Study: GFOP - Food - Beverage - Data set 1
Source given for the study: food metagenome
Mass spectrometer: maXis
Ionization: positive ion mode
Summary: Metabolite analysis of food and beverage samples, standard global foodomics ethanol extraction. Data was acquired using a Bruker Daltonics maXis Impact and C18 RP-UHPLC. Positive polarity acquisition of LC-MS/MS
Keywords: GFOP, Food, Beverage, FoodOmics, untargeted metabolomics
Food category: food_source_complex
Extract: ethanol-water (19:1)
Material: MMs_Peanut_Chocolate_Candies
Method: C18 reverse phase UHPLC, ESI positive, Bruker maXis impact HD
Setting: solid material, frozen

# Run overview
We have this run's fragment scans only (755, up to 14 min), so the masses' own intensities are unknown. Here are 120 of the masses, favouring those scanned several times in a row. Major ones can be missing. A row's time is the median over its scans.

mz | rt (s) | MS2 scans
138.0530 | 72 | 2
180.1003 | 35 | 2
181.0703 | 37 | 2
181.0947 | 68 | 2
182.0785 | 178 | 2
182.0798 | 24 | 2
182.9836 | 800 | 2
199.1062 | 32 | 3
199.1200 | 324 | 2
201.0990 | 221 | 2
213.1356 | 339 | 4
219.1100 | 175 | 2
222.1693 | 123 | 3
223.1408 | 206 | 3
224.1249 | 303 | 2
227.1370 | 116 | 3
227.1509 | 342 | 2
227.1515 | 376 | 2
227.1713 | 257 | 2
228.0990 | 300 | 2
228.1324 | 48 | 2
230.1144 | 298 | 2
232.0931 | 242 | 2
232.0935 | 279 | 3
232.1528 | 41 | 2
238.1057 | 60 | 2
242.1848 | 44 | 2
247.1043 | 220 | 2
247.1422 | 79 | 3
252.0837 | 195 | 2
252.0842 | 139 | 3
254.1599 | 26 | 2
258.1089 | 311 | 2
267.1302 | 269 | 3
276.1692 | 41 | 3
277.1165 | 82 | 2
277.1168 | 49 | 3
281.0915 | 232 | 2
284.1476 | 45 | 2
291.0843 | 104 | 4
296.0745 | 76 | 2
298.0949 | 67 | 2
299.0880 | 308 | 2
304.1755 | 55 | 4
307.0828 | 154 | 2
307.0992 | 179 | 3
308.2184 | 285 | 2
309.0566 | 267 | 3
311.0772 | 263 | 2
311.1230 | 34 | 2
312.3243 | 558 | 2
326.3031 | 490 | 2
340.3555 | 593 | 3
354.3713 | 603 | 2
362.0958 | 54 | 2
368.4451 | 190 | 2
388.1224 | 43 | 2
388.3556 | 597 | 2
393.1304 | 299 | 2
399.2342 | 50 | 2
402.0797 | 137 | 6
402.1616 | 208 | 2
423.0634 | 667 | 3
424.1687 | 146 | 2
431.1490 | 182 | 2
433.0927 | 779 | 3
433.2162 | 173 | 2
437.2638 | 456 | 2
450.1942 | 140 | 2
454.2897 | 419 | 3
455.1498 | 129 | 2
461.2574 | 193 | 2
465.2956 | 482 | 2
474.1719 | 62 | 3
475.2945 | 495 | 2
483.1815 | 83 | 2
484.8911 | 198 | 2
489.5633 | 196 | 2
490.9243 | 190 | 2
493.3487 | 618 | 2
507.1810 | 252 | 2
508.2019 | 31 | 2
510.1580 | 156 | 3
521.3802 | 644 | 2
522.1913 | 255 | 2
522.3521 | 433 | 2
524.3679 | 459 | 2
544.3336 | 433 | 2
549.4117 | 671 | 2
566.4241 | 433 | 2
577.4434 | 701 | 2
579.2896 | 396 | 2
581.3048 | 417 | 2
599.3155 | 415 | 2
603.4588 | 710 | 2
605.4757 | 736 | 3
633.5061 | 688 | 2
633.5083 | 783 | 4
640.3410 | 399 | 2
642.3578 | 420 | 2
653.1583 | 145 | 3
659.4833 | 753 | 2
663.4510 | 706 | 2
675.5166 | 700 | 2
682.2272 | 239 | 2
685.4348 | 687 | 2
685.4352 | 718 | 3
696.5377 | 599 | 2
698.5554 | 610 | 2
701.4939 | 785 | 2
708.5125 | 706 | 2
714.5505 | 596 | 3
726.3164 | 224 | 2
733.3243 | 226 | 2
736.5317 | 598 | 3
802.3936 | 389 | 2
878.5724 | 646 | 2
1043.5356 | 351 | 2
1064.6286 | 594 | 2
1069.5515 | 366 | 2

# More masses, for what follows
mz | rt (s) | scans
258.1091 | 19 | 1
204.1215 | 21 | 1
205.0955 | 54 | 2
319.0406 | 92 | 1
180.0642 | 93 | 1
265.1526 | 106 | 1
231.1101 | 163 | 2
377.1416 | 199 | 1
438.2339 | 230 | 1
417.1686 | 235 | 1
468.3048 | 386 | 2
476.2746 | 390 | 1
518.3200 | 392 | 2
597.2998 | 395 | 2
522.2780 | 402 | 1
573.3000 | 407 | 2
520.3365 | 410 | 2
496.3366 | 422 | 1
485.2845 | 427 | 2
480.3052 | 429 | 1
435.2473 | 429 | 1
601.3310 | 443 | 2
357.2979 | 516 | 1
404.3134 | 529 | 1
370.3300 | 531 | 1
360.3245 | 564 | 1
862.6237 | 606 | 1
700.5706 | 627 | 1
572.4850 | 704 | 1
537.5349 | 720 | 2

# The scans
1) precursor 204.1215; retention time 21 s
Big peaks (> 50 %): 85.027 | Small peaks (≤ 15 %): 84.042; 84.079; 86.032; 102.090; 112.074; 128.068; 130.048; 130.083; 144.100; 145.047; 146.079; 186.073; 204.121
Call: [M]+ of C9H18NO4; a weak lead is Acetylcarnitine, CC(=O)OC(CC(=O)O)C[N+](C)(C)C or something close to it. (p = 0.61)

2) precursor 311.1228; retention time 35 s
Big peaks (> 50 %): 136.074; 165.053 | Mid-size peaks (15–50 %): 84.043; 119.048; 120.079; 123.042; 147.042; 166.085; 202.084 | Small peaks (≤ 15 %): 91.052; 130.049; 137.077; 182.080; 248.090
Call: Diagnostic: 136.074 tyrosine immonium. C14H18N2O6, [M+H]+: Glutamyltyrosine or an isomer (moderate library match). NC(CCC(=O)NC(Cc1ccc(O)cc1)C(=O)O)C(=O)O

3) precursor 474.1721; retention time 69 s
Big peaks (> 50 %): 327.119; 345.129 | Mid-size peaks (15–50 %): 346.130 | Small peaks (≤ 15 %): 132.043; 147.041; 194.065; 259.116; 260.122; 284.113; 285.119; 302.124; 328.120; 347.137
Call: Likely Folinic acid, Nc1nc(=O)c2c([nH]1)NCC(CNc1ccc(C(=O)NC(CCC(=O)O)C(=O)O)cc1)N2C=O (C20H23N7O7, [M+H]+). (p = 0.75).
Ranked candidates for C20H23N7O7 [M+H]+: Folinic acid, Nc1nc(=O)c2c([nH]1)NCC(CNc1ccc(C(=O)NC(CCC(=O)O)C(=O)O)cc1)N2C=O (0.75) | CN1C(=O)c2nc(N)nc(=O)n2CC1CNc1ccc(C(=O)NC(CCC(=O)O)C(=O)O)cc1 (0.05) | 10-Formyltetrahydrofolate, Nc1nc2c(c(=O)[nH]1)NC(CN(C=O)c1ccc(C(=O)NC(CCC(=O)O)C(=O)O)cc1)CN2 (0.03) | not listed (0.17)

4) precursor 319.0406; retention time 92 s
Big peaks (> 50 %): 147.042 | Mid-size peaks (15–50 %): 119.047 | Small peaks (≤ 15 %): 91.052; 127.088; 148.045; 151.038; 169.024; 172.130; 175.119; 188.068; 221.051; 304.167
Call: Likely Coutaric acid, O=C(C=Cc1ccc(O)cc1)OC(C(=O)O)C(O)C(=O)O (C13H12O8, [M+Na]+). (p = 0.73). Likely class: Cinnamic acids and derivatives.
Ranked candidates for C13H12O8 [M+Na]+: Coutaric acid, O=C(C=Cc1ccc(O)cc1)OC(C(=O)O)C(O)C(=O)O (0.73) | O=C(C=Cc1ccc(O)cc1)OC(=O)C(O)C(O)C(=O)O (0.03) | not listed (0.24)

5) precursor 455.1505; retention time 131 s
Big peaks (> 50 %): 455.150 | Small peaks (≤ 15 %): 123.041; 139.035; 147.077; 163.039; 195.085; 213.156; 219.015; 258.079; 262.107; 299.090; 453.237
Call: Tentatively O=S(=O)(N=C(N=C(Nc1ccccc1)Nc1ccccc1)c1ccccc1)c1ccccc1 (C26H22N4O2S, [M+H]+). (p = 0.54).
Ranked candidates for C26H22N4O2S [M+H]+: O=S(=O)(N=C(N=C(Nc1ccccc1)Nc1ccccc1)c1ccccc1)c1ccccc1 (0.54) | not listed (0.46)

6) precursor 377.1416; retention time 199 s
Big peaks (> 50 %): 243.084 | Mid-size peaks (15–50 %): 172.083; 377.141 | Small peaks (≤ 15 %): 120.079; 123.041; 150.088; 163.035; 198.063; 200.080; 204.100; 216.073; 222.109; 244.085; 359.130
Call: Likely Riboflavin, Cc1cc2nc3c(=O)[nH]c(=O)nc-3n(CC(O)C(O)C(O)CO)c2cc1C (C17H20N4O6, [M+H]+). (p = 0.89). Likely class: Pteridines and derivatives.
Ranked candidates for C17H20N4O6 [M+H]+: Riboflavin, Cc1cc2nc3c(=O)[nH]c(=O)nc-3n(CC(O)C(O)C(O)CO)c2cc1C (0.89) | not listed (0.11)

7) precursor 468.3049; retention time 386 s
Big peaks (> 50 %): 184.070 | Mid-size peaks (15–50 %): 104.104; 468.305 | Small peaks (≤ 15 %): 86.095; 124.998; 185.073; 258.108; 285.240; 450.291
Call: Assigned ions: 285.240 C17H33O3+, 184.070 C5H15NO4P+, 124.998 C2H6O4P+. LPC 14:0, C22H46NO7P, [M+H]+ (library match).

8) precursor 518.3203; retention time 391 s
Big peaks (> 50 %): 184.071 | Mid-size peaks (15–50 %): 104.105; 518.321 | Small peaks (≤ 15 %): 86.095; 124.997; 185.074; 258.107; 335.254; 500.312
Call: Peaks explained: 500.312 C26H47NO6P+, 184.071 C5H15NO4P+, 86.095 C5H12N+. [M+H]+ of LPC 18:3, C26H48NO7P (rule-based lipid annotation).

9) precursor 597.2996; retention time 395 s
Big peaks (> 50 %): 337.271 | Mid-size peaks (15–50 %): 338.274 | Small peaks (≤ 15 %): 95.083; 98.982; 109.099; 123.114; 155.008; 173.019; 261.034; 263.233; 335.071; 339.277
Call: Assigned product ions: 337.271 C21H37O3+, 263.233 C18H31O+, 261.034 C6H14O9P+. A weak lead: LPI 18:2, C27H49O12P, [M+H]+. (p = 0.67)

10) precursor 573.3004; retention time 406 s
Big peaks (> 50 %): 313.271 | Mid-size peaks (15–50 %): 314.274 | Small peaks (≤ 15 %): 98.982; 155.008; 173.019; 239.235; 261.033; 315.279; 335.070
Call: Probably LPI 16:0, C25H49O12P, as [M+H]+. (p = 0.90)

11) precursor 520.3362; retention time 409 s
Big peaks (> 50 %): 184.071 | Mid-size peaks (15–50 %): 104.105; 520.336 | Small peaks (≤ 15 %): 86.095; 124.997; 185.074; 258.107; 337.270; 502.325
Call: Fragments are those of a lysophosphatidylcholine. Mass fits LPC 18:2, C26H50NO7P, as [M+H]+.

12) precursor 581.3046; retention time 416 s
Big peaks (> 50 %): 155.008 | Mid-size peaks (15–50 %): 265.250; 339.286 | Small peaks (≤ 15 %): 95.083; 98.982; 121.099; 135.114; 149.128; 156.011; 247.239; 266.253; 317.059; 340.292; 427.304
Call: A weak lead: LPI 18:1, C27H51O12P, [M+H-H2O]+. (p = 0.54)

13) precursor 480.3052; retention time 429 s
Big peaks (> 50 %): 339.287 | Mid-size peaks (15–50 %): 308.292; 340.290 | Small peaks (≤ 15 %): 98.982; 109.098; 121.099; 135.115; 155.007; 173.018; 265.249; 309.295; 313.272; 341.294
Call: Assigned ions: 339.287 C21H39O3+, 308.292 C20H38NO+. Lipid: LPE 18:1 (C23H46NO7P, [M+H]+). The chain is known only by its carbons and double bonds.

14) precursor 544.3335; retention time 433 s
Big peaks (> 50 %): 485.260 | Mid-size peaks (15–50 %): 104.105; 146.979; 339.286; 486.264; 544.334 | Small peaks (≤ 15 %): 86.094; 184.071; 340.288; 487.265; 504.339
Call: [M+Na]+ of C26H52NO7P. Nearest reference: LPC 18:1; the fit is partial.

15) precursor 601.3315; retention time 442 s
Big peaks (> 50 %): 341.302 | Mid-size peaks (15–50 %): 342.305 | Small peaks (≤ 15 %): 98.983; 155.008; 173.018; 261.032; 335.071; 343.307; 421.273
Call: Probably LPI 18:0, C27H53O12P, as [M+H]+. (p = 0.78)

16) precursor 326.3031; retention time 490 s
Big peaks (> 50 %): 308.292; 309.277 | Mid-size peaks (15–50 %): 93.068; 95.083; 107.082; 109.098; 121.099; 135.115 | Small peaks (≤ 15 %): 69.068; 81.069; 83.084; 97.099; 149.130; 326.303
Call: A weak lead: NAE 18:1, C20H39NO2, [M+H]+. (p = 0.52)

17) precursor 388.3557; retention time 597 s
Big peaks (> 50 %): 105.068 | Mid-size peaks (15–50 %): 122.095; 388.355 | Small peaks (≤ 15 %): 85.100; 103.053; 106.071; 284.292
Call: Level 2: C26H45NO | [M+H]+ | CCCCCCCCCCCCCCCCCC(=O)NCCc1ccccc1 Chain isomers are possible.

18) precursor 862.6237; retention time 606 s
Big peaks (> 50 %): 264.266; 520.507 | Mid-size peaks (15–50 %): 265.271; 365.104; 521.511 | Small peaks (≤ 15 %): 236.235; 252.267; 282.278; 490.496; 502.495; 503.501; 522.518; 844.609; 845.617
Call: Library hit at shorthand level: Hex2Cer 18:1;O2/16:0 | C46H87NO13 | [M+H]+.

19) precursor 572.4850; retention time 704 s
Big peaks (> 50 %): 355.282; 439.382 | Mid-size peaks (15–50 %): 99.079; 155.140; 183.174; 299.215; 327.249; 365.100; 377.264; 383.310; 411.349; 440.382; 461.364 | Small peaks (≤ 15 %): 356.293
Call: Peaks explained: 383.310 C23H43O4+, 355.282 C21H39O4+. Lipid: TG 30:0 (C33H62O6, [M+NH4]+).

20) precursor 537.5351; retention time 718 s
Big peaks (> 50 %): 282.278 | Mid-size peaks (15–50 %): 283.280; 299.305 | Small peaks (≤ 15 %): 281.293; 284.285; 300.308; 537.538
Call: Fragment formulas: 299.305 C18H39N2O+, 282.278 C18H36NO+, 281.293 C18H37N2+. [M+H]+ of C34H68N2O2; a weak lead is N-[2-(hexadecanoylamino)ethyl]hexadecanamide, CCCCCCCCCCCCCCCC(=O)NCCNC(=O)CCCCCCCCCCCCCCC or something close to it. (p = 0.68) Likely class: Fatty Acyls.

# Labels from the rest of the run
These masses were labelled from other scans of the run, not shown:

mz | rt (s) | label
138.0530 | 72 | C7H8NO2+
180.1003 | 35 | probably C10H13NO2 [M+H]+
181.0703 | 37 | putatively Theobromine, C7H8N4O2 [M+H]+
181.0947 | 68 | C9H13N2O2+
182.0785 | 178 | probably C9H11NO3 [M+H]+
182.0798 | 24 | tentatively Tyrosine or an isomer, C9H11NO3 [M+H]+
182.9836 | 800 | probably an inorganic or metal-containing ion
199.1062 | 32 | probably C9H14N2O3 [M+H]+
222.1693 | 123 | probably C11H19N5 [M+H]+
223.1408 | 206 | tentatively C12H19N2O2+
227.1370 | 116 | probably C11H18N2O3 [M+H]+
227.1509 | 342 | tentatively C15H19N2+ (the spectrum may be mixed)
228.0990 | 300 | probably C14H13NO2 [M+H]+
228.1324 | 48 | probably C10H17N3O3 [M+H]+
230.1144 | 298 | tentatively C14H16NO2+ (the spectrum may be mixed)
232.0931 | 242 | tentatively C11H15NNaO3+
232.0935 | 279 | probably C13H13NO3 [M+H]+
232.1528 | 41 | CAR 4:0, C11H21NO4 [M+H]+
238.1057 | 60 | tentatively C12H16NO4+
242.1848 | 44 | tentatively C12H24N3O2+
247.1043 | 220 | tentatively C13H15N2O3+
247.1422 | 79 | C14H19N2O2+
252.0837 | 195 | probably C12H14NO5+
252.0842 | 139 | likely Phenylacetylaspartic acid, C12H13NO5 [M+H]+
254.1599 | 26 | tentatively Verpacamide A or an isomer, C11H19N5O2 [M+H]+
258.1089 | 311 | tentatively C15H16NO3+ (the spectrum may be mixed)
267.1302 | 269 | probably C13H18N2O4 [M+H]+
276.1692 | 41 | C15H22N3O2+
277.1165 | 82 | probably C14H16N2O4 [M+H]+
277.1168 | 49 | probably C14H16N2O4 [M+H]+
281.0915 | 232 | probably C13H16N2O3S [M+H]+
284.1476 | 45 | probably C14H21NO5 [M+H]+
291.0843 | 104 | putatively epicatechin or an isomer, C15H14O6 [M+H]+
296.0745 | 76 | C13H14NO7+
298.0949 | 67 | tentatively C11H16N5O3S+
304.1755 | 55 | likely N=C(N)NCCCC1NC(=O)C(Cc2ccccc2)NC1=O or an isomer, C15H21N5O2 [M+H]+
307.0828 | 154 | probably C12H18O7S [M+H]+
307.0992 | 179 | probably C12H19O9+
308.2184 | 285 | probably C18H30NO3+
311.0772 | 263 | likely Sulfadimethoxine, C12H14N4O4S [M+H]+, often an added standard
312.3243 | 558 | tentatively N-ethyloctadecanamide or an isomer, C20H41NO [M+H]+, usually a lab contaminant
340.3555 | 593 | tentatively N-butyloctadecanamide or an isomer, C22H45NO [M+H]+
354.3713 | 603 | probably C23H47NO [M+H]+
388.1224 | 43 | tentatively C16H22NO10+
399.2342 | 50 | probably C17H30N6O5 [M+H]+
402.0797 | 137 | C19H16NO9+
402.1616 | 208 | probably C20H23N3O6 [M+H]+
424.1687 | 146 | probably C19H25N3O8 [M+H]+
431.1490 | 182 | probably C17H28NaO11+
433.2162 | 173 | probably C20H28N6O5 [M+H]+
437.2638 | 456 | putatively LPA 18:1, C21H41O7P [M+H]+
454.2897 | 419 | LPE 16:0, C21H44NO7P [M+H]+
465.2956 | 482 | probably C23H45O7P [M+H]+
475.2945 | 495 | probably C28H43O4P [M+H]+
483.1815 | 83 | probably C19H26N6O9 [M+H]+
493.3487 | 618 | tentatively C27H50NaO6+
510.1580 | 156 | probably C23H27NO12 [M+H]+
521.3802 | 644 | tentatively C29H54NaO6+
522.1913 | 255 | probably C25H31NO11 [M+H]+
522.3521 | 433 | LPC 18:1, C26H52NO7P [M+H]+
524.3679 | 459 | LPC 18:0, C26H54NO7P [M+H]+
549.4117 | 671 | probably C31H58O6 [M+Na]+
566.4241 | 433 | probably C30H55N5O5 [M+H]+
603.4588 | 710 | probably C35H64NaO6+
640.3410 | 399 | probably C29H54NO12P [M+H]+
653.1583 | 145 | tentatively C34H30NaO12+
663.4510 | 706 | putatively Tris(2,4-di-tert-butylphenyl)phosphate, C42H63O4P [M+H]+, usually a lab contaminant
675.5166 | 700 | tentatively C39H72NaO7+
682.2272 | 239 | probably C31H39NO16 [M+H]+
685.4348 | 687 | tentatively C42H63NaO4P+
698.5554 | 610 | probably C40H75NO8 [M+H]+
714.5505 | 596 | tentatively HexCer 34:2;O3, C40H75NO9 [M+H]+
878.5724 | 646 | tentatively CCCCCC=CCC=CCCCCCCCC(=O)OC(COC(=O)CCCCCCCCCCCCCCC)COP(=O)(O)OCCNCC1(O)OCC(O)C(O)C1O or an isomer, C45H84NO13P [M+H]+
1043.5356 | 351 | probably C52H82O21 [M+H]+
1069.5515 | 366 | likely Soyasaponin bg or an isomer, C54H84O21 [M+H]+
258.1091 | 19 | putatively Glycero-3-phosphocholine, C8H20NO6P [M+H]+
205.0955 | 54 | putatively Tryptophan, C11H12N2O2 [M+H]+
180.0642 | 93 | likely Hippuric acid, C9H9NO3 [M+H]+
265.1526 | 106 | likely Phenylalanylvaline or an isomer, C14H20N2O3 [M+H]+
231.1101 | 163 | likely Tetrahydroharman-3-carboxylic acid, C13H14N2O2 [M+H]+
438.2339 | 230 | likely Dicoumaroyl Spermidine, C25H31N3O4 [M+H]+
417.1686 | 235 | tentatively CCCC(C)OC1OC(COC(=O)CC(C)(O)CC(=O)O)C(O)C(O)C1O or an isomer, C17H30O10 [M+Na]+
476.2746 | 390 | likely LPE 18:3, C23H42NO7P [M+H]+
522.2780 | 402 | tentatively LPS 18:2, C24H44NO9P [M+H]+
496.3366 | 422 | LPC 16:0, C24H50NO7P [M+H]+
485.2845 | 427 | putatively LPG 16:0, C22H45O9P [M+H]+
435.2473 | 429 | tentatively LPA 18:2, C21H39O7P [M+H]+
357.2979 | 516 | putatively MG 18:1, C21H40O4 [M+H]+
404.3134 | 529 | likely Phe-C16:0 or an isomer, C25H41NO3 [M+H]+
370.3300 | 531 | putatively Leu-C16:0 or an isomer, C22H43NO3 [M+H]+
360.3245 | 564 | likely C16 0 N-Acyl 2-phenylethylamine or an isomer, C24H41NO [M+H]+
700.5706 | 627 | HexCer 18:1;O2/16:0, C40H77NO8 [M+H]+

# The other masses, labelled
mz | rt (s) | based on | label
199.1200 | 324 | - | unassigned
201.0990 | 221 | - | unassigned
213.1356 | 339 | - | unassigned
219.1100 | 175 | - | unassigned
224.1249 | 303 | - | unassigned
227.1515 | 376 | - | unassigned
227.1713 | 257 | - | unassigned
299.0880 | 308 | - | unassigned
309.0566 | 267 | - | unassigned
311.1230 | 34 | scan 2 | tentatively Glutamyltyrosine or an isomer, C14H18N2O6 [M+H]+
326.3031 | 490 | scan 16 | tentatively NAE 18:1, C20H39NO2 [M+H]+
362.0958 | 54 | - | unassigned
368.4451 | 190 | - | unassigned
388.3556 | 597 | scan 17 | putatively CCCCCCCCCCCCCCCCCC(=O)NCCc1ccccc1 or an isomer, C26H45NO [M+H]+
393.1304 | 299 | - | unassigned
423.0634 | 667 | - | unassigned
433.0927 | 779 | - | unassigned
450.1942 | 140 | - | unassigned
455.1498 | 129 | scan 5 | tentatively O=S(=O)(N=C(N=C(Nc1ccccc1)Nc1ccccc1)c1ccccc1)c1ccccc1, C26H22N4O2S [M+H]+
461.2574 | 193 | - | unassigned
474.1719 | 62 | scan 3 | likely Folinic acid, C20H23N7O7 [M+H]+
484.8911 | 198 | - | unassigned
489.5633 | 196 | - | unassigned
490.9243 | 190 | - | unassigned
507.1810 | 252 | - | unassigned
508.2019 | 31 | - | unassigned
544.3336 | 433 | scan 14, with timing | probably [M+Na]+ of the molecule that gives 522.3521 (LPC 18:1)
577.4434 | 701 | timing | probably [M+Na]+ of the molecule that gives 572.4850 (TG 30:0)
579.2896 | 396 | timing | probably [M+H-H2O]+ of the molecule that gives 597.2998 (tentatively LPI 18:2)
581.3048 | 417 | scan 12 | tentatively LPI 18:1, C27H51O12P [M+H-H2O]+
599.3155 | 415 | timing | probably [M+H]+ of the molecule that gives 581.3048 (tentatively LPI 18:1)
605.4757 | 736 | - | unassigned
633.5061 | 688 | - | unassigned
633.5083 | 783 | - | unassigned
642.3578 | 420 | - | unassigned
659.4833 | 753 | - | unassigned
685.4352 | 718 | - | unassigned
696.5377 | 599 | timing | probably [M+H-H2O]+ of the molecule that gives 714.5505 (tentatively HexCer 34:2;O3)
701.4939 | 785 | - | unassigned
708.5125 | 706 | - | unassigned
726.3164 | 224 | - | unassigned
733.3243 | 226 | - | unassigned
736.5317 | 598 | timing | probably [M+Na]+ of the molecule that gives 714.5505 (tentatively HexCer 34:2;O3)
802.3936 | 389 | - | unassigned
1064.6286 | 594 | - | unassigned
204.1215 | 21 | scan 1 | tentatively Acetylcarnitine or an isomer, C9H18NO4 [M]+
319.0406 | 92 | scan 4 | likely Coutaric acid, C13H12O8 [M+Na]+
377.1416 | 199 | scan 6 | likely Riboflavin, C17H20N4O6 [M+H]+
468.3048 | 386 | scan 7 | putatively LPC 14:0, C22H46NO7P [M+H]+
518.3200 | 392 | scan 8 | LPC 18:3, C26H48NO7P [M+H]+
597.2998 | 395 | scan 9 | tentatively LPI 18:2, C27H49O12P [M+H]+
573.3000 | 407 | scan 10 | likely LPI 16:0, C25H49O12P [M+H]+
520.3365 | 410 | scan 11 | LPC 18:2, C26H50NO7P [M+H]+
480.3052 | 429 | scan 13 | LPE 18:1, C23H46NO7P [M+H]+
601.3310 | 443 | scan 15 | likely LPI 18:0, C27H53O12P [M+H]+
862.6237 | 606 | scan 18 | putatively Hex2Cer 18:1;O2/16:0, C46H87NO13 [M+H]+
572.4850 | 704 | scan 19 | TG 30:0, C33H62O6 [M+NH4]+
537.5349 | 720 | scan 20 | tentatively N-[2-(hexadecanoylamino)ethyl]hexadecanamide or an isomer, C34H68N2O2 [M+H]+, usually a lab contaminant

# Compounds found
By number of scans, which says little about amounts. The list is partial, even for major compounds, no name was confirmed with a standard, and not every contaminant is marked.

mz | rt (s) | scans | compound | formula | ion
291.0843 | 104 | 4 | putatively epicatechin or an isomer | C15H14O6 | [M+H]+
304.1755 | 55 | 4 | likely N=C(N)NCCCC1NC(=O)C(Cc2ccccc2)NC1=O or an isomer | C15H21N5O2 | [M+H]+
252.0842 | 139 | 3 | likely Phenylacetylaspartic acid | C12H13NO5 | [M+H]+
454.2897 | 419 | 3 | LPE 16:0 | C21H44NO7P | [M+H]+
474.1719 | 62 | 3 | likely Folinic acid | C20H23N7O7 | [M+H]+
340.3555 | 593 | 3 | tentatively N-butyloctadecanamide or an isomer | C22H45NO | [M+H]+
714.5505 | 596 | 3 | tentatively HexCer 34:2;O3 | C40H75NO9 | [M+H]+
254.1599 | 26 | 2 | tentatively Verpacamide A or an isomer | C11H19N5O2 | [M+H]+
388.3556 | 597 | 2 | putatively CCCCCCCCCCCCCCCCCC(=O)NCCc1ccccc1 or an isomer | C26H45NO | [M+H]+
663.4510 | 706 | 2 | putatively Tris(2,4-di-tert-butylphenyl)phosphate, usually a lab contaminant | C42H63O4P | [M+H]+
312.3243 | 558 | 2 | tentatively N-ethyloctadecanamide or an isomer, usually a lab contaminant | C20H41NO | [M+H]+
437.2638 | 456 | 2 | putatively LPA 18:1 | C21H41O7P | [M+H]+
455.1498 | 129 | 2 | tentatively O=S(=O)(N=C(N=C(Nc1ccccc1)Nc1ccccc1)c1ccccc1)c1ccccc1 | C26H22N4O2S | [M+H]+
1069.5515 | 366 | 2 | likely Soyasaponin bg or an isomer | C54H84O21 | [M+H]+
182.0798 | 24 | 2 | tentatively Tyrosine or an isomer | C9H11NO3 | [M+H]+
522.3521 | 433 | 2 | LPC 18:1 | C26H52NO7P | [M+H]+
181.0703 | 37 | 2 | putatively Theobromine | C7H8N4O2 | [M+H]+
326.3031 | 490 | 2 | tentatively NAE 18:1 | C20H39NO2 | [M+H]+
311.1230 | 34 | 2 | tentatively Glutamyltyrosine or an isomer | C14H18N2O6 | [M+H]+
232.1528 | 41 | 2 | CAR 4:0 | C11H21NO4 | [M+H]+
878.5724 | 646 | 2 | tentatively CCCCCC=CCC=CCCCCCCCC(=O)OC(COC(=O)CCCCCCCCCCCCCCC)COP(=O)(O)OCCNCC1(O)OCC(O)C(O)C1O or an isomer | C45H84NO13P | [M+H]+
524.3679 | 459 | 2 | LPC 18:0 | C26H54NO7P | [M+H]+
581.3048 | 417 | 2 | tentatively LPI 18:1 | C27H51O12P | [M+H-H2O]+
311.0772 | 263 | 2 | likely Sulfadimethoxine, often an added standard | C12H14N4O4S | [M+H]+
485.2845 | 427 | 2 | putatively LPG 16:0 | C22H45O9P | [M+H]+
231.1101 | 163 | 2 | likely Tetrahydroharman-3-carboxylic acid | C13H14N2O2 | [M+H]+
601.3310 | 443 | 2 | likely LPI 18:0 | C27H53O12P | [M+H]+
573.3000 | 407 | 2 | likely LPI 16:0 | C25H49O12P | [M+H]+
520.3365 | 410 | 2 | LPC 18:2 | C26H50NO7P | [M+H]+
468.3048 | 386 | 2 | putatively LPC 14:0 | C22H46NO7P | [M+H]+
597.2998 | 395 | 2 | tentatively LPI 18:2 | C27H49O12P | [M+H]+
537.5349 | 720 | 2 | tentatively N-[2-(hexadecanoylamino)ethyl]hexadecanamide or an isomer, usually a lab contaminant | C34H68N2O2 | [M+H]+
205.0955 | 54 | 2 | putatively Tryptophan | C11H12N2O2 | [M+H]+
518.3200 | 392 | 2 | LPC 18:3 | C26H48NO7P | [M+H]+
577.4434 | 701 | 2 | TG 30:0 | C33H62O6 | probably [M+Na]+
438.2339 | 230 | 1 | likely Dicoumaroyl Spermidine | C25H31N3O4 | [M+H]+
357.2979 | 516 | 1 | putatively MG 18:1 | C21H40O4 | [M+H]+
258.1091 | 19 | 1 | putatively Glycero-3-phosphocholine | C8H20NO6P | [M+H]+
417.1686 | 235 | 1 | tentatively CCCC(C)OC1OC(COC(=O)CC(C)(O)CC(=O)O)C(O)C(O)C1O or an isomer | C17H30O10 | [M+Na]+
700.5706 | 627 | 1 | HexCer 18:1;O2/16:0 | C40H77NO8 | [M+H]+
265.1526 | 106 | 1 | likely Phenylalanylvaline or an isomer | C14H20N2O3 | [M+H]+
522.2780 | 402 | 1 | tentatively LPS 18:2 | C24H44NO9P | [M+H]+
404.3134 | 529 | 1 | likely Phe-C16:0 or an isomer | C25H41NO3 | [M+H]+
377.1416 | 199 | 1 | likely Riboflavin | C17H20N4O6 | [M+H]+
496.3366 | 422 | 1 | LPC 16:0 | C24H50NO7P | [M+H]+
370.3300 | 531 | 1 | putatively Leu-C16:0 or an isomer | C22H43NO3 | [M+H]+
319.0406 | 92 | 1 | likely Coutaric acid | C13H12O8 | [M+Na]+
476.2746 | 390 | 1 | likely LPE 18:3 | C23H42NO7P | [M+H]+
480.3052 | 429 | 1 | LPE 18:1 | C23H46NO7P | [M+H]+
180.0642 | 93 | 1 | likely Hippuric acid | C9H9NO3 | [M+H]+
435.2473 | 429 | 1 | tentatively LPA 18:2 | C21H39O7P | [M+H]+
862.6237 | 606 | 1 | putatively Hex2Cer 18:1;O2/16:0 | C46H87NO13 | [M+H]+
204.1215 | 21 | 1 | tentatively Acetylcarnitine or an isomer | C9H18NO4 | [M]+
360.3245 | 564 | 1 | likely C16 0 N-Acyl 2-phenylethylamine or an isomer | C24H41NO | [M+H]+